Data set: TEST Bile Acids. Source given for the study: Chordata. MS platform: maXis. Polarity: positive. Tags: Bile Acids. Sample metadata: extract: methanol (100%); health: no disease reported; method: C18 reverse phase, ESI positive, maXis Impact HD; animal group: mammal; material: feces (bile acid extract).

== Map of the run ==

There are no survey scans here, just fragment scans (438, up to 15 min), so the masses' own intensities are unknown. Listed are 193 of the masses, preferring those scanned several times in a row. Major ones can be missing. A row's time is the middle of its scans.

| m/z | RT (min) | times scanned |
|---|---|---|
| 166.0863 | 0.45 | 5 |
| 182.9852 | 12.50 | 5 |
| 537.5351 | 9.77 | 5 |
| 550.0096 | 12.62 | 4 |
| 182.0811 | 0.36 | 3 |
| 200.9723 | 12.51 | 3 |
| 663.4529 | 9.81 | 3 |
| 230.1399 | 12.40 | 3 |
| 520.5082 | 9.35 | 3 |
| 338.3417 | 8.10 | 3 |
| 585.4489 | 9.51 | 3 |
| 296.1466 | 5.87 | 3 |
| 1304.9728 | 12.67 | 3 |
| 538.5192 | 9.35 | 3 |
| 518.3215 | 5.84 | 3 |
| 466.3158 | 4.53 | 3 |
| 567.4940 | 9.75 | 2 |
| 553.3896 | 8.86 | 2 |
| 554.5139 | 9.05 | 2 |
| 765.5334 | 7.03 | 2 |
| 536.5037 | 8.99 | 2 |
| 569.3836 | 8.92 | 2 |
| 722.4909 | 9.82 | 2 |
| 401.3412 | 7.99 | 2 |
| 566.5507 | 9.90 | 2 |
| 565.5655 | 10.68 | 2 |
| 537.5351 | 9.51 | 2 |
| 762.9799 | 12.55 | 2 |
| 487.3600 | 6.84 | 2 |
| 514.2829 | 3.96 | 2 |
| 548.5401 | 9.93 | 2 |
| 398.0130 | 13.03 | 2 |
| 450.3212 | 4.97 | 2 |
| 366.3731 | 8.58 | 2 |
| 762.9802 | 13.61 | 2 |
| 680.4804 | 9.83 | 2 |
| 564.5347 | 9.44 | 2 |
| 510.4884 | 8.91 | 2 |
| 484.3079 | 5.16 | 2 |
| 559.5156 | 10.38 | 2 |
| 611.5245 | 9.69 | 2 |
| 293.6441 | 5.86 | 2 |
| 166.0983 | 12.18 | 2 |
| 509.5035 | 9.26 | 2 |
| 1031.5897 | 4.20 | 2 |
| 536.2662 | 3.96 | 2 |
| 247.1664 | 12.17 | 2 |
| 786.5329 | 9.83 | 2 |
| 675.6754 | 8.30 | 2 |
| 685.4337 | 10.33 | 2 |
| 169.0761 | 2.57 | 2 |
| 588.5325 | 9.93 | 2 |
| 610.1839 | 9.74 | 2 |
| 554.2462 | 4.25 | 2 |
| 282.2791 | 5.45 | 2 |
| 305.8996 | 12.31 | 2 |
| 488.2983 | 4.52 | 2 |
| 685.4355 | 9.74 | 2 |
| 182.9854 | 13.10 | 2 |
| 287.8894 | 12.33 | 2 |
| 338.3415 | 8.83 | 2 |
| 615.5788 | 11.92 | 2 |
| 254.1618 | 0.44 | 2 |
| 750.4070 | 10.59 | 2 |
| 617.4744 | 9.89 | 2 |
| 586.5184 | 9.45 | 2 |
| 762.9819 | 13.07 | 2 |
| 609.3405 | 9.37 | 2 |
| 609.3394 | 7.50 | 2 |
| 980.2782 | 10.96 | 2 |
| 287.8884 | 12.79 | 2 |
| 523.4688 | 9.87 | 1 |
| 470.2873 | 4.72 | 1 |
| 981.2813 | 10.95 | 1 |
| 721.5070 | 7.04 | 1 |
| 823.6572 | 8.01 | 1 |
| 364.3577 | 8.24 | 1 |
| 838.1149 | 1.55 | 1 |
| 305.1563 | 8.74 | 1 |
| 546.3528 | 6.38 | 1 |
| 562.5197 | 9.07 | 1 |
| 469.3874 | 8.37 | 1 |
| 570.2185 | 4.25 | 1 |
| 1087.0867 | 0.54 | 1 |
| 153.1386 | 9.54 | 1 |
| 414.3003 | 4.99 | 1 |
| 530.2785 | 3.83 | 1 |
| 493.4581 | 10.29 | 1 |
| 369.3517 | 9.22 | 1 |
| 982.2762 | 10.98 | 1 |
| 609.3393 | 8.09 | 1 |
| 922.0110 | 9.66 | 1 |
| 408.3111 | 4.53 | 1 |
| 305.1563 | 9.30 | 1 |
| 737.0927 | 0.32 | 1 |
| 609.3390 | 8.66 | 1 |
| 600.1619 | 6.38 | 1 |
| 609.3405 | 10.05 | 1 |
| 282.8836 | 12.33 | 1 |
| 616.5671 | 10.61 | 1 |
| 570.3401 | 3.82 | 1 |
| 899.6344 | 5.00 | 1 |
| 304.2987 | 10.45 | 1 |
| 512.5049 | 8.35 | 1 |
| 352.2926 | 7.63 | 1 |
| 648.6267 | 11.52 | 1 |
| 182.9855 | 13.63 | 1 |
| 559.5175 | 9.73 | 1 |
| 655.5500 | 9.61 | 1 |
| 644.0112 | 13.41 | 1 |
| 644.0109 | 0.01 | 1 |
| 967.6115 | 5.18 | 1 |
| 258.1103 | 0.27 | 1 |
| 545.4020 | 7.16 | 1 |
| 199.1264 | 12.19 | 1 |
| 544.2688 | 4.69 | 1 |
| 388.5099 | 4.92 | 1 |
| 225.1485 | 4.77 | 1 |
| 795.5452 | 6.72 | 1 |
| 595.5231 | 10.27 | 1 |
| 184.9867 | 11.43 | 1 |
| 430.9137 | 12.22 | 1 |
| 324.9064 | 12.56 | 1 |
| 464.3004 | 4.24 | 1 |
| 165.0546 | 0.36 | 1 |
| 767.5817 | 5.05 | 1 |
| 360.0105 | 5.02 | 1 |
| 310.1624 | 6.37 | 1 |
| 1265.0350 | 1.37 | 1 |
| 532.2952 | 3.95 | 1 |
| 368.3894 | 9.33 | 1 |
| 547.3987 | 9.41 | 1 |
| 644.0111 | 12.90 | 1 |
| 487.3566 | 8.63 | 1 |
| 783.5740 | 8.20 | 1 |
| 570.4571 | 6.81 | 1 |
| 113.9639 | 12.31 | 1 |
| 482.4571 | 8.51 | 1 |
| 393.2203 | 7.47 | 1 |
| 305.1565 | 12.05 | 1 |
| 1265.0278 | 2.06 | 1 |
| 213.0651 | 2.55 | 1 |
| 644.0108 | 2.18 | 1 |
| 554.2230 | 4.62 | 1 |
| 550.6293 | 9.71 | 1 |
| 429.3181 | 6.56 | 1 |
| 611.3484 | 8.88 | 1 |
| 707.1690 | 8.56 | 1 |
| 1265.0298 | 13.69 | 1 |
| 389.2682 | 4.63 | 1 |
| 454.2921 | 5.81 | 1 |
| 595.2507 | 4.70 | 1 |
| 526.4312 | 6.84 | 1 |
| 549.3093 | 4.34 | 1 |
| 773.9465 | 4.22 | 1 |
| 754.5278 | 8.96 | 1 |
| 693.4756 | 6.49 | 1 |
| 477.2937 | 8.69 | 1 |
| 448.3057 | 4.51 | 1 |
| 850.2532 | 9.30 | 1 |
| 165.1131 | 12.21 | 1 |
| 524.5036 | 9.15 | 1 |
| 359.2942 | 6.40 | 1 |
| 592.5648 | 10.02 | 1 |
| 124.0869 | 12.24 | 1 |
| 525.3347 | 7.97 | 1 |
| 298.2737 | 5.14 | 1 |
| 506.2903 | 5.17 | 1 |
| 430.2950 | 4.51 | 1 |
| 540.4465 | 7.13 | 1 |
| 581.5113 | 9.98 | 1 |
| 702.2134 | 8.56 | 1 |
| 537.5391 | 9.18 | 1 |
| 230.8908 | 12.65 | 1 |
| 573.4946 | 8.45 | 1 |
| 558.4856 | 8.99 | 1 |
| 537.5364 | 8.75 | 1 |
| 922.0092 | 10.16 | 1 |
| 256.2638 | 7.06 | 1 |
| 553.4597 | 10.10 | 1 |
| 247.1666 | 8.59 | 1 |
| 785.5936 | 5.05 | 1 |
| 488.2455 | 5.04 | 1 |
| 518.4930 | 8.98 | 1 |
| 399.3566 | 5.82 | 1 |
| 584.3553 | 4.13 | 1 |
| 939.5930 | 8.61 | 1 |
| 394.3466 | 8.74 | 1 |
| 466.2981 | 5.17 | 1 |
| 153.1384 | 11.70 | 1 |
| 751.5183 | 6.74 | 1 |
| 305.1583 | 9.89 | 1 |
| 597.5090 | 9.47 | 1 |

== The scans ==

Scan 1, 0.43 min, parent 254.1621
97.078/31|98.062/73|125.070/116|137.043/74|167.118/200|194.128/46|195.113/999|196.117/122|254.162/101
Tentatively Verpacamide A, NC(N)=NCCCC1NC(=O)C2CCCN2C1=O or a related isomer (C11H19N5O2, [M+H]+).
Assigned peaks: 167.118 C9H15N2O+ loss of C2H5N3O; 194.128 C10H16N3O+ loss of CH4N2O; 195.113 C10H15N2O2+ loss of CH5N3; 254.162 C11H20N5O2+ (precursor)

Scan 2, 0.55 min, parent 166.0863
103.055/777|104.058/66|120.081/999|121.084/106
C9H11NO2, seen as [M+H]+; assigned to Phenylalanine, NC(Cc1ccccc1)C(=O)O.
Chance of each structure for C9H11NO2 [M+H]+: Phenylalanine, NC(Cc1ccccc1)C(=O)O (0.93); other (0.07)
Assigned peaks: 103.055 C8H7+ loss of CH5NO2; 120.081 C8H10N+ phenylalanine immonium

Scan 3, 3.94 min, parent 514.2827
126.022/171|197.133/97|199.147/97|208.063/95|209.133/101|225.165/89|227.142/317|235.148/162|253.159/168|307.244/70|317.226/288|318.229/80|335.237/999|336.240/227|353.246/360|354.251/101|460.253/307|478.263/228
Likely 7-oxo-taurodeoxycholate, CC(CCC(=O)NCCS(=O)(=O)O)C1CCC2C3C(=O)CC4CC(O)CCC4(C)C3CC(O)C12C (C26H43NO7S, [M+H]+).
Chance of each structure for C26H43NO7S [M+H]+: 7-oxo-taurodeoxycholate, CC(CCC(=O)NCCS(=O)(=O)O)C1CCC2C3C(=O)CC4CC(O)CCC4(C)C3CC(O)C12C (0.70); other (0.30)
Assigned peaks: 126.022 C2H8NO3S+; 197.133 C15H17+; 199.147 C15H19+; 209.133 C16H17+; 235.148 C18H19+; 253.159 C18H21O+; 317.226 C24H29+; 335.237 C24H31O+; 353.246 C24H33O2+; 460.253 C26H38NO4S+ loss of 3 H2O; 478.263 C26H40NO5S+ loss of 2 H2O

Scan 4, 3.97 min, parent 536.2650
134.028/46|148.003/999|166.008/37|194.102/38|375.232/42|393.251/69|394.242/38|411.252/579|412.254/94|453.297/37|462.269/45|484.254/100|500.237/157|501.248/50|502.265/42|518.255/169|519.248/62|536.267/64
Comes out with scan 3, and the two masses fit one molecule, C26H43NO7S, as [M+H]+ there and [M+Na]+ here. Without that clue: Likely CC(CCC(=O)NCCS(=O)(=O)O)C1CCC2C3C(O)CC4CC(=O)CCC4(C)C3CC(O)C12C or a close isomer (C26H43NO7S, [M+Na]+). Class: Steroids and steroid derivatives.
Assigned peaks: 375.232 C21H36NaO2S+; 411.252 C24H36NaO4+; 462.269 C26H40NO4S+; 518.255 C26H41NNaO6S+ loss of H2O; 536.267 C26H43NNaO7S+ (precursor)

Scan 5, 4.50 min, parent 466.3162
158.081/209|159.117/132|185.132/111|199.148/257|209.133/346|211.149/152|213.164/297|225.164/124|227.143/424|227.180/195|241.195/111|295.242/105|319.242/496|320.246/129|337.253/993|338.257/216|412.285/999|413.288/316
Putatively glycocholic acid (C26H43NO6, [M+H]+): CC(CCC(=O)NCC(=O)O)C1CCC2C3C(O)CC4CC(O)CCC4(C)C3CC(O)C12C The isomer glycohyocholic acid (CC(CCC(=O)NCC(=O)O)C1CCC2C3C(O)C(O)C4CC(O)CCC4(C)C3CCC12C) fits about as well.
Assigned peaks: 158.081 C7H12NO3+; 159.117 C12H15+; 185.132 C14H17+; 199.148 C15H19+; 209.133 C16H17+; 211.149 C16H19+; 213.164 C16H21+; 225.164 C17H21+; 227.143 C16H19O+; 227.180 C17H23+; 241.195 C18H25+; 319.242 C24H31+; 337.253 C24H33O+; 412.285 C26H38NO3+ loss of 3 H2O

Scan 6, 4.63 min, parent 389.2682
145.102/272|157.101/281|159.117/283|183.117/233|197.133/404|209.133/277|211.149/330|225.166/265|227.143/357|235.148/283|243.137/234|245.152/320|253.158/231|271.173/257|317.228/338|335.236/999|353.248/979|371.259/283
Likely 7-Ketodeoxycholic acid, CC(CCC(=O)O)C1CCC2C3C(=O)CC4CC(O)CCC4(C)C3CC(O)C12C (C24H38O5, [M+H-H2O]+). Class: Steroids and steroid derivatives.
Chance of each structure: 7-Ketodeoxycholic acid, CC(CCC(=O)O)C1CCC2C3C(=O)CC4CC(O)CCC4(C)C3CC(O)C12C as [M+H-H2O]+ (0.73); 9(11),(5beta)-Cholenic acid-3alpha-ol-12-one, CC(CCC(=O)O)C1CCC2C3CCC4CC(O)CCC4(C)C3=CC(=O)C12C as [M+H]+ (0.04); other (0.23)
Assigned peaks: 157.101 C12H13+; 159.117 C12H15+; 183.117 C14H15+; 197.133 C15H17+; 209.133 C16H17+; 211.149 C16H19+; 227.143 C16H19O+; 243.137 C16H19O2+; 335.236 C24H31O+ loss of 3 H2O; 353.248 C24H33O2+ loss of 2 H2O; 371.259 C24H35O3+ loss of H2O

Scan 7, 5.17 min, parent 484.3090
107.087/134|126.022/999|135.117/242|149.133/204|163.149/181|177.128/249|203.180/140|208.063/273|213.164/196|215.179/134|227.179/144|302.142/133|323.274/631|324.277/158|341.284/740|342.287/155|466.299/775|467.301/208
C26H45NO5S, seen as [M+H]+. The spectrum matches Taurolithocholic acid, CC(CCC(=O)NCCS(=O)(=O)O)C1CCC2C3CCC4CC(O)CCC4(C)C3CCC12C (MSI level 2).
Assigned peaks: 126.022 C2H8NO3S+; 135.117 C10H15+; 149.133 C11H17+; 163.149 C12H19+; 177.128 C12H17O+; 203.180 C15H23+; 208.063 C7H14NO4S+ (*C(C)CCC(=O)NCCS(=O)(=O)O); 213.164 C16H21+; 215.179 C16H23+; 227.179 C17H23+; 302.142 C14H24NO4S+; 323.274 C24H35+; 341.284 C24H37O+; 466.299 C26H44NO4S+ loss of H2O

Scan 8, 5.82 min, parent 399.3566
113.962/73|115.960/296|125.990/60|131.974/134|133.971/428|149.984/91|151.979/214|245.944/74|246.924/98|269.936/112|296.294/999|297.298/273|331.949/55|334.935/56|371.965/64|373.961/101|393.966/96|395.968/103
Likely pendecamaine, CCCCCCCCCCCCCCCC(=O)NCCC[N+](C)(C)CC(=O)[O-] or a close isomer (C23H46N2O3, [M+H]+). Much of the strong signal is not assigned to this ion.

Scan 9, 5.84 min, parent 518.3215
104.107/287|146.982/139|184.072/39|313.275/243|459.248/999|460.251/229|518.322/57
Lipid LPC 16:0 (C24H50NO7P, [M+Na]+); chains and positions are not fixed.
Assigned peaks: 104.107 C5H14NO+; 146.982 C2H5NaO4P+; 313.275 C19H37O3+; 459.248 C21H41NaO7P+ loss of C3H9N; 518.322 C24H50NNaO7P+ (precursor)

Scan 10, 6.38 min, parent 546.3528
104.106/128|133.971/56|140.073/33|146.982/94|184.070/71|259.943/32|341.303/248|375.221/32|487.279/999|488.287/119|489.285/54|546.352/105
C26H54NO7P, [M+Na]+: LPC 18:0 or an isomer (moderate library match).
Assigned peaks: 104.106 C5H14NO+; 146.982 C2H5NaO4P+; 487.279 C23H45NaO7P+ loss of C3H9N; 546.352 C26H54NNaO7P+ (precursor)

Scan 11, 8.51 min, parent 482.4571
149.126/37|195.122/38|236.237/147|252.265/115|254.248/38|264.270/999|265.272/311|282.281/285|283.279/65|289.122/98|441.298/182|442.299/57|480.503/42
Level 3: Cer 18:1;O2/12:0 | C30H59NO3 | [M+H]+.
Assigned peaks: 236.237 C16H30N+; 264.270 C18H34N+

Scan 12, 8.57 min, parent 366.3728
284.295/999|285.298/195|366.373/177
Likely N-cyclohexyloctadecanamide, CCCCCCCCCCCCCCCCCC(=O)NC1CCCCC1 or a close isomer (C24H47NO, [M+H]+).
Assigned peaks: 284.295 C18H38NO+ loss of C6H10; 366.373 C24H48NO+ (precursor)

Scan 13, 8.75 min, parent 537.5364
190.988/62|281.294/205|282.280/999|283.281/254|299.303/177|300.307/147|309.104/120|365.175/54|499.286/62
Tentatively N-[2-(hexadecanoylamino)ethyl]hexadecanamide, CCCCCCCCCCCCCCCC(=O)NCCNC(=O)CCCCCCCCCCCCCCC or a related isomer (C34H68N2O2, [M+H]+). A better scan would help confirm this.
Assigned peaks: 282.280 C18H36NO+

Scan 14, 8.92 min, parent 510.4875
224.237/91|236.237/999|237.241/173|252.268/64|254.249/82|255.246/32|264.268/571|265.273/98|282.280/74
Level 3: Cer 32:1;O2 | C32H63NO3 | [M+H]+. Sum composition; the individual chains are not resolved.
Assigned peaks: 224.237 C15H30N+; 236.237 C16H30N+; 252.268 C17H34N+; 254.249 C16H32NO+; 282.280 C18H36NO+

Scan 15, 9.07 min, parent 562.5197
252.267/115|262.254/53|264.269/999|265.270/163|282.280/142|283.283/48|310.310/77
Lipid: Cer 18:1;O2/18:2 (C36H67NO3, [M+H]+).
Assigned peaks: 264.269 C18H34N+; 282.280 C18H36NO+; 310.310 C20H40NO+

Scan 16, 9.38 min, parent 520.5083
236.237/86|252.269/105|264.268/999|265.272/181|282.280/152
[M+H-H2O]+ of Cer 18:1;O2/16:0, C34H67NO3 (rule-based lipid annotation).
Assigned peaks: 236.237 C16H30N+; 252.269 C17H34N+; 264.268 C18H34N+; 282.280 C18H36NO+

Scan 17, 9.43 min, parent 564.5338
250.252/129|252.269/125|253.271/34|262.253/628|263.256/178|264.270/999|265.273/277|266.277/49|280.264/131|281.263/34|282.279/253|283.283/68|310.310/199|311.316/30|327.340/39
Lipid: Cer 36:2;O2 (C36H69NO3, [M+H]+).
Assigned peaks: 252.269 C17H34N+; 262.253 C18H32N+; 264.270 C18H34N+; 280.264 C18H34NO+; 282.279 C18H36NO+; 310.310 C20H40NO+

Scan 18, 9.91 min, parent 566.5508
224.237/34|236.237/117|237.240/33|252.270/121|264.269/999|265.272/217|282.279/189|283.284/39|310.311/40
ceramide; Cer 18:1;O2/18:0; C36H71NO3; [M+H]+.
Assigned peaks: 236.237 C16H30N+; 264.269 C18H34N+; 282.279 C18H36NO+

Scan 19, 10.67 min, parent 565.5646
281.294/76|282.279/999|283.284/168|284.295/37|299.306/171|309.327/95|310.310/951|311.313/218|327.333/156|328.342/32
Likely N-[2-(hexadecanoylamino)ethyl]octadecanamide, CCCCCCCCCCCCCCCCCC(=O)NCCNC(=O)CCCCCCCCCCCCCCC or a close isomer (C36H72N2O2, [M+H]+). Class: Fatty Acyls.
Assigned peaks: 282.279 C18H36NO+; 299.306 C18H39N2O+; 309.327 C20H41N2+; 310.310 C20H40NO+

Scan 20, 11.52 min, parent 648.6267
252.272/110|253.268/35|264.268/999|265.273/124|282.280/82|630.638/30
Cer 18:1;O2/24:1, C42H81NO3, [M+H]+; ceramide by its class-specific fragments.

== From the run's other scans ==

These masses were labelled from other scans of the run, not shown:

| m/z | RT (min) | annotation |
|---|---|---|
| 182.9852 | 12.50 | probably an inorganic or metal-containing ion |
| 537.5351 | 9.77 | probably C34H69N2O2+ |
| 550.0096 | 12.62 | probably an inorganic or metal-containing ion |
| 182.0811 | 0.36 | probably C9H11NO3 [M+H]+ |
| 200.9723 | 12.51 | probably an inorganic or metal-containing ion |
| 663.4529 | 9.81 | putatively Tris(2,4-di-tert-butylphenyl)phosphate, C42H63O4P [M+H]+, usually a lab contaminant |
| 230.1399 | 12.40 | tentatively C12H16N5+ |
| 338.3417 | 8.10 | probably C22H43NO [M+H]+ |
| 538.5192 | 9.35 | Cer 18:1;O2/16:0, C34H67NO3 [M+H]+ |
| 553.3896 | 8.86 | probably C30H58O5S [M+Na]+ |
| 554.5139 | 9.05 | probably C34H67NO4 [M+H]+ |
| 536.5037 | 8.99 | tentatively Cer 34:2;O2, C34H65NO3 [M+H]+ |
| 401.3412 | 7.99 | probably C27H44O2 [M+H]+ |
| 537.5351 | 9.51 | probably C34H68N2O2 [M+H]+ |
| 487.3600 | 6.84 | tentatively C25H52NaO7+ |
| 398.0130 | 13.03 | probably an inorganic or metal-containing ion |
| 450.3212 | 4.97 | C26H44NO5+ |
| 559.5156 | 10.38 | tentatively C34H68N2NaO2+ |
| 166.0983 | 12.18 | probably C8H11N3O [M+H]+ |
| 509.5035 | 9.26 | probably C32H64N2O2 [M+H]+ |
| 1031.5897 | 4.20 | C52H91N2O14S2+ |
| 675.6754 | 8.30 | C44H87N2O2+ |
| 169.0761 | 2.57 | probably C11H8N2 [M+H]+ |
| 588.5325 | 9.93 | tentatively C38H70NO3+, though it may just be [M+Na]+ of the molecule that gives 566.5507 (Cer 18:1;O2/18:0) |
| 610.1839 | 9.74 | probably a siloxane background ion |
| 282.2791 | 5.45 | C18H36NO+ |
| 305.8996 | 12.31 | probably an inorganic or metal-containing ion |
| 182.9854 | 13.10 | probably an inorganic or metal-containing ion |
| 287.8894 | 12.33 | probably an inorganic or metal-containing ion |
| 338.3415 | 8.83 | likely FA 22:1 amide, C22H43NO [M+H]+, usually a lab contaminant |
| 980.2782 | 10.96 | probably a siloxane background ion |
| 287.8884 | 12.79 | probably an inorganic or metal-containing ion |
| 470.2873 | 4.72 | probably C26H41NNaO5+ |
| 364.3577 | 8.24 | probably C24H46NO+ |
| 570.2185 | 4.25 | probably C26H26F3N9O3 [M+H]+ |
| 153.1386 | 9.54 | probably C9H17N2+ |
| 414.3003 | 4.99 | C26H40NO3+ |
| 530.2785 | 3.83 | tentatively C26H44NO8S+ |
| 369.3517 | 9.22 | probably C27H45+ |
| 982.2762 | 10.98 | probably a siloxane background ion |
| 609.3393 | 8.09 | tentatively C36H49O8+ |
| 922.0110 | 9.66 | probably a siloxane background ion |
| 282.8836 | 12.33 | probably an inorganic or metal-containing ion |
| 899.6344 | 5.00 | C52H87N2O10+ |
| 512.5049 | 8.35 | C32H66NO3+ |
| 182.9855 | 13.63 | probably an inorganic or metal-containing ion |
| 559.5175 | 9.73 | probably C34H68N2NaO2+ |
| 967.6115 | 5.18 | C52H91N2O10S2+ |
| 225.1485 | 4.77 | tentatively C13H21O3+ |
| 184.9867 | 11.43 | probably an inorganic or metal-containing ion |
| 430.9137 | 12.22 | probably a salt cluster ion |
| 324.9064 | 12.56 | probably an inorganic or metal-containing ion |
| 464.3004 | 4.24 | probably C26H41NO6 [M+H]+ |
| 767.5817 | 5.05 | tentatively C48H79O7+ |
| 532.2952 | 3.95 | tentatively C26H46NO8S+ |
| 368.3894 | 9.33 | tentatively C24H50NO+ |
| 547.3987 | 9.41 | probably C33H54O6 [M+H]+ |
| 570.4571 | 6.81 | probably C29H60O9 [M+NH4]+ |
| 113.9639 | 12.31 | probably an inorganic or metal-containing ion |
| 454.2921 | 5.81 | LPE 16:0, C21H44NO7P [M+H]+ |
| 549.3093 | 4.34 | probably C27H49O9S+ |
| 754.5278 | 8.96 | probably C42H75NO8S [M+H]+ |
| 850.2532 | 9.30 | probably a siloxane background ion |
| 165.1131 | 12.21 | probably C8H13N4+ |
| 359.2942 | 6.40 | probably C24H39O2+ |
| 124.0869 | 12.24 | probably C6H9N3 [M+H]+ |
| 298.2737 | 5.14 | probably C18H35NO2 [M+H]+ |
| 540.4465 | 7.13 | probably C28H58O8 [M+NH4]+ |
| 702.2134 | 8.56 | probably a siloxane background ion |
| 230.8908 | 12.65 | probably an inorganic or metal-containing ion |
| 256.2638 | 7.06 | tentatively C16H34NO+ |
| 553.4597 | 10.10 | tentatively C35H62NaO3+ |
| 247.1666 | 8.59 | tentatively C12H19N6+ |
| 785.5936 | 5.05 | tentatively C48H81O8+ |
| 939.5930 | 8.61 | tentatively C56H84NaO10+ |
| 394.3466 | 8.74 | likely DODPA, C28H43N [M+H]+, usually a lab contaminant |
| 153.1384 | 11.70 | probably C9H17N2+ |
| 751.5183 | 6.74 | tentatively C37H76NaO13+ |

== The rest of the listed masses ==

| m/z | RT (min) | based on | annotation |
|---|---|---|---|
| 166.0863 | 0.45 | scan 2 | Phenylalanine, C9H11NO2 [M+H]+ |
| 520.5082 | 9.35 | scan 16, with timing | probably [M+H-H2O]+ of the molecule that gives 538.5192 (Cer 18:1;O2/16:0) |
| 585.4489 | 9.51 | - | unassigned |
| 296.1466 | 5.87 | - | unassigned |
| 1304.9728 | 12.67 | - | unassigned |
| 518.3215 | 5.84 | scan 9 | LPC 16:0, C24H50NO7P [M+Na]+ |
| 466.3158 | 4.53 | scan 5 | putatively glycocholic acid or an isomer, C26H43NO6 [M+H]+ |
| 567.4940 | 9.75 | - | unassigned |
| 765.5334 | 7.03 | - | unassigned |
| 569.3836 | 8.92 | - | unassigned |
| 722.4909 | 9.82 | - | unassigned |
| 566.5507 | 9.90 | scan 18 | Cer 18:1;O2/18:0, C36H71NO3 [M+H]+ |
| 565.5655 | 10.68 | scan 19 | likely N-[2-(hexadecanoylamino)ethyl]octadecanamide or an isomer, C36H72N2O2 [M+H]+, usually a lab contaminant |
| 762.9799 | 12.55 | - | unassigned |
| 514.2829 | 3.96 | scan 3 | likely 7-oxo-taurodeoxycholate, C26H43NO7S [M+H]+ |
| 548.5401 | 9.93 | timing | probably [M+H-H2O]+ of the molecule that gives 566.5507 (Cer 18:1;O2/18:0) |
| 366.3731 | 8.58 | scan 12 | likely N-cyclohexyloctadecanamide or an isomer, C24H47NO [M+H]+, usually a lab contaminant |
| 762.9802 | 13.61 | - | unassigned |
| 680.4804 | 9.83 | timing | probably [M+NH4]+ of the molecule that gives 663.4529 (putatively Tris(2,4-di-tert-butylphenyl)phosphate), usually a lab contaminant |
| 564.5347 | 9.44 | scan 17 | Cer 36:2;O2, C36H69NO3 [M+H]+ |
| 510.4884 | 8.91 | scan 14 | Cer 32:1;O2, C32H63NO3 [M+H]+ |
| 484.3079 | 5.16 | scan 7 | putatively Taurolithocholic acid, C26H45NO5S [M+H]+ |
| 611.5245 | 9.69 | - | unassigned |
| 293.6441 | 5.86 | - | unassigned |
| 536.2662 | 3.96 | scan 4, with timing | likely CC(CCC(=O)NCCS(=O)(=O)O)C1CCC2C3C(O)CC4CC(=O)CCC4(C)C3CC(O)C12C or an isomer, C26H43NO7S [M+Na]+, though it may just be [M+Na]+ of the molecule that gives 514.2829 (likely 7-oxo-taurodeoxycholate) |
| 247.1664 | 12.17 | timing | probably [2M+H]+ of the molecule that gives 124.0869 (C6H9N3) |
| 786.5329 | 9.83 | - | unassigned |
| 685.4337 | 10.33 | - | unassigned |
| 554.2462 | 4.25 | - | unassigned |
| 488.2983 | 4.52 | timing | probably [M+Na]+ of the molecule that gives 466.3158 (putatively glycocholic acid or an isomer) |
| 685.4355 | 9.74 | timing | probably [M+Na]+ of the molecule that gives 663.4529 (putatively Tris(2,4-di-tert-butylphenyl)phosphate), usually a lab contaminant |
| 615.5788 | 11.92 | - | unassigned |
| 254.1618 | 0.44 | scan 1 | tentatively Verpacamide A or an isomer, C11H19N5O2 [M+H]+ |
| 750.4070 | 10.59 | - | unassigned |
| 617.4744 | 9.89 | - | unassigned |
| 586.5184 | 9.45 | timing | probably [M+Na]+ of the molecule that gives 564.5347 (Cer 36:2;O2) |
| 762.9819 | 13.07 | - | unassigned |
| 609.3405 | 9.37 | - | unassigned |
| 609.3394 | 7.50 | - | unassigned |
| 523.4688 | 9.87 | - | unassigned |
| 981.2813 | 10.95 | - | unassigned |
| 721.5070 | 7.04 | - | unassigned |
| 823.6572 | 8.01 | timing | probably [2M+Na]+ of the molecule that gives 401.3412 (C27H44O2) |
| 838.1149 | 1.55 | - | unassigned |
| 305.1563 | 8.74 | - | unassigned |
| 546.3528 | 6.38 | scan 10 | tentatively LPC 18:0 or an isomer, C26H54NO7P [M+Na]+ |
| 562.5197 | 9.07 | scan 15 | Cer 18:1;O2/18:2, C36H67NO3 [M+H]+ |
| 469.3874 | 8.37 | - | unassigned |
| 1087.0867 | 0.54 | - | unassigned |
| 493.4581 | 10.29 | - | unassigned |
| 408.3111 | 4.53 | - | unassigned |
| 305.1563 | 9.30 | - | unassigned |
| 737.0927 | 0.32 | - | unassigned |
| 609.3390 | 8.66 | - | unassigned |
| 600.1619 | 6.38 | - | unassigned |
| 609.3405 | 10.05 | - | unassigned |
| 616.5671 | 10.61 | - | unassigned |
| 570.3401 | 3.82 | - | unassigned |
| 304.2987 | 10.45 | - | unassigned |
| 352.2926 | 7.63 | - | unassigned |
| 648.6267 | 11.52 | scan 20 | Cer 18:1;O2/24:1, C42H81NO3 [M+H]+ |
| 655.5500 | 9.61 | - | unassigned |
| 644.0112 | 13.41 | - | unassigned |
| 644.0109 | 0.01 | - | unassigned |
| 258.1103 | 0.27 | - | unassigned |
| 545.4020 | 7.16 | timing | probably [M+Na]+ of the molecule that gives 540.4465 (C28H58O8) |
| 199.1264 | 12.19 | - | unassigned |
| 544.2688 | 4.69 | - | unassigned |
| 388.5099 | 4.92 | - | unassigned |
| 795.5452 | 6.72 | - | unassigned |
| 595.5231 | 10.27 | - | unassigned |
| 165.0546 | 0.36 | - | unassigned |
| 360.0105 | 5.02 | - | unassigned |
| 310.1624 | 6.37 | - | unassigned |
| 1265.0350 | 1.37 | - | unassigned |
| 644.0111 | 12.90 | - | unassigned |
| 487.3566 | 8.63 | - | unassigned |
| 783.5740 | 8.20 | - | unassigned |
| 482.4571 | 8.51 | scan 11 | Cer 18:1;O2/12:0, C30H59NO3 [M+H]+ |
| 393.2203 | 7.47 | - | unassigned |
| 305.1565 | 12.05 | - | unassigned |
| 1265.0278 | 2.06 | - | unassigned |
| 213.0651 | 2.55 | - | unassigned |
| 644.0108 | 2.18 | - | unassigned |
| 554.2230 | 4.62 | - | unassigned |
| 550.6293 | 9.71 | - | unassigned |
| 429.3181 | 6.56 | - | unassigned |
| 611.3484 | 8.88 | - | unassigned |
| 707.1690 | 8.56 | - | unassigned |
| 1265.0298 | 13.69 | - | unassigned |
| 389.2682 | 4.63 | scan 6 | likely 7-Ketodeoxycholic acid, C24H38O5 [M+H-H2O]+ |
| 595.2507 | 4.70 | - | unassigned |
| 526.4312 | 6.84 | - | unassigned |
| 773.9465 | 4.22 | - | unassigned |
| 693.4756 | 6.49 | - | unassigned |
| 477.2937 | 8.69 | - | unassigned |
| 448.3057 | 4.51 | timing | probably [M+H-H2O]+ of the molecule that gives 466.3158 (putatively glycocholic acid or an isomer) |
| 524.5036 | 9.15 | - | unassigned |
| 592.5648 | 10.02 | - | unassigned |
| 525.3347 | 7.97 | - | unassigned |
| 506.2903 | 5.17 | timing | probably [M+Na]+ of the molecule that gives 484.3079 (putatively Taurolithocholic acid) |
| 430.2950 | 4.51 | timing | probably [M+H-2H2O]+ of the molecule that gives 466.3158 (putatively glycocholic acid or an isomer) |
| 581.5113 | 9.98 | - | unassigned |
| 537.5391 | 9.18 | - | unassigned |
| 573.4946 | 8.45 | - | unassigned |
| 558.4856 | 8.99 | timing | probably [M+Na]+ of the molecule that gives 536.5037 (tentatively Cer 34:2;O2) |
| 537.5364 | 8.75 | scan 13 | tentatively N-[2-(hexadecanoylamino)ethyl]hexadecanamide or an isomer, C34H68N2O2 [M+H]+, usually a lab contaminant |
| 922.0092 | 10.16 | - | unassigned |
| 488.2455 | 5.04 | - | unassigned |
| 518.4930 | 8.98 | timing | probably [M+H-H2O]+ of the molecule that gives 536.5037 (tentatively Cer 34:2;O2) |
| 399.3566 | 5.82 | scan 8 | likely pendecamaine or an isomer, C23H46N2O3 [M+H]+ (the spectrum may be mixed), usually a lab contaminant |
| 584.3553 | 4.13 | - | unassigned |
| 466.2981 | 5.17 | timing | probably [M+H-H2O]+ of the molecule that gives 484.3079 (putatively Taurolithocholic acid) |
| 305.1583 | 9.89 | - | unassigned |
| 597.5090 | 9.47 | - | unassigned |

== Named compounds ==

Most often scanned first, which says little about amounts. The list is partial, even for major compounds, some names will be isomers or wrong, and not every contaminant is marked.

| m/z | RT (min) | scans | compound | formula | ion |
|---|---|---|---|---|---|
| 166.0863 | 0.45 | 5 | Phenylalanine | C9H11NO2 | [M+H]+ |
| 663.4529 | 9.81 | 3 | putatively Tris(2,4-di-tert-butylphenyl)phosphate, usually a lab contaminant | C42H63O4P | [M+H]+ |
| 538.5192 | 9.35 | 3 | Cer 18:1;O2/16:0 | C34H67NO3 | [M+H]+ |
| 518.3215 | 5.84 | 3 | LPC 16:0 | C24H50NO7P | [M+Na]+ |
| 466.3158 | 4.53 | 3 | putatively glycocholic acid or an isomer | C26H43NO6 | [M+H]+ |
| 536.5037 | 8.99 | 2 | tentatively Cer 34:2;O2 | C34H65NO3 | [M+H]+ |
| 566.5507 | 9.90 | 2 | Cer 18:1;O2/18:0 | C36H71NO3 | [M+H]+ |
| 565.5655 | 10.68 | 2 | likely N-[2-(hexadecanoylamino)ethyl]octadecanamide or an isomer, usually a lab contaminant | C36H72N2O2 | [M+H]+ |
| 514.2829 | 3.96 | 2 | likely 7-oxo-taurodeoxycholate | C26H43NO7S | [M+H]+ |
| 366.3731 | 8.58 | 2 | likely N-cyclohexyloctadecanamide or an isomer, usually a lab contaminant | C24H47NO | [M+H]+ |
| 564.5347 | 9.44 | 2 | Cer 36:2;O2 | C36H69NO3 | [M+H]+ |
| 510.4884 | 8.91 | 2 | Cer 32:1;O2 | C32H63NO3 | [M+H]+ |
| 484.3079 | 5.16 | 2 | putatively Taurolithocholic acid | C26H45NO5S | [M+H]+ |
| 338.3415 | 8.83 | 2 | likely FA 22:1 amide, usually a lab contaminant | C22H43NO | [M+H]+ |
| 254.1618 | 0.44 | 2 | tentatively Verpacamide A or an isomer | C11H19N5O2 | [M+H]+ |
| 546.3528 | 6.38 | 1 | tentatively LPC 18:0 or an isomer | C26H54NO7P | [M+Na]+ |
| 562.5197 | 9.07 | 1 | Cer 18:1;O2/18:2 | C36H67NO3 | [M+H]+ |
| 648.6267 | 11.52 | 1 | Cer 18:1;O2/24:1 | C42H81NO3 | [M+H]+ |
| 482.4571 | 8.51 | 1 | Cer 18:1;O2/12:0 | C30H59NO3 | [M+H]+ |
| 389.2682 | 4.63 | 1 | likely 7-Ketodeoxycholic acid | C24H38O5 | [M+H-H2O]+ |
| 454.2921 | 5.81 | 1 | LPE 16:0 | C21H44NO7P | [M+H]+ |
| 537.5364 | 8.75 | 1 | tentatively N-[2-(hexadecanoylamino)ethyl]hexadecanamide or an isomer, usually a lab contaminant | C34H68N2O2 | [M+H]+ |
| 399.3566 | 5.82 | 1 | likely pendecamaine or an isomer (the spectrum may be mixed), usually a lab contaminant | C23H46N2O3 | [M+H]+ |
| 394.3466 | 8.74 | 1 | likely DODPA, usually a lab contaminant | C28H43N | [M+H]+ |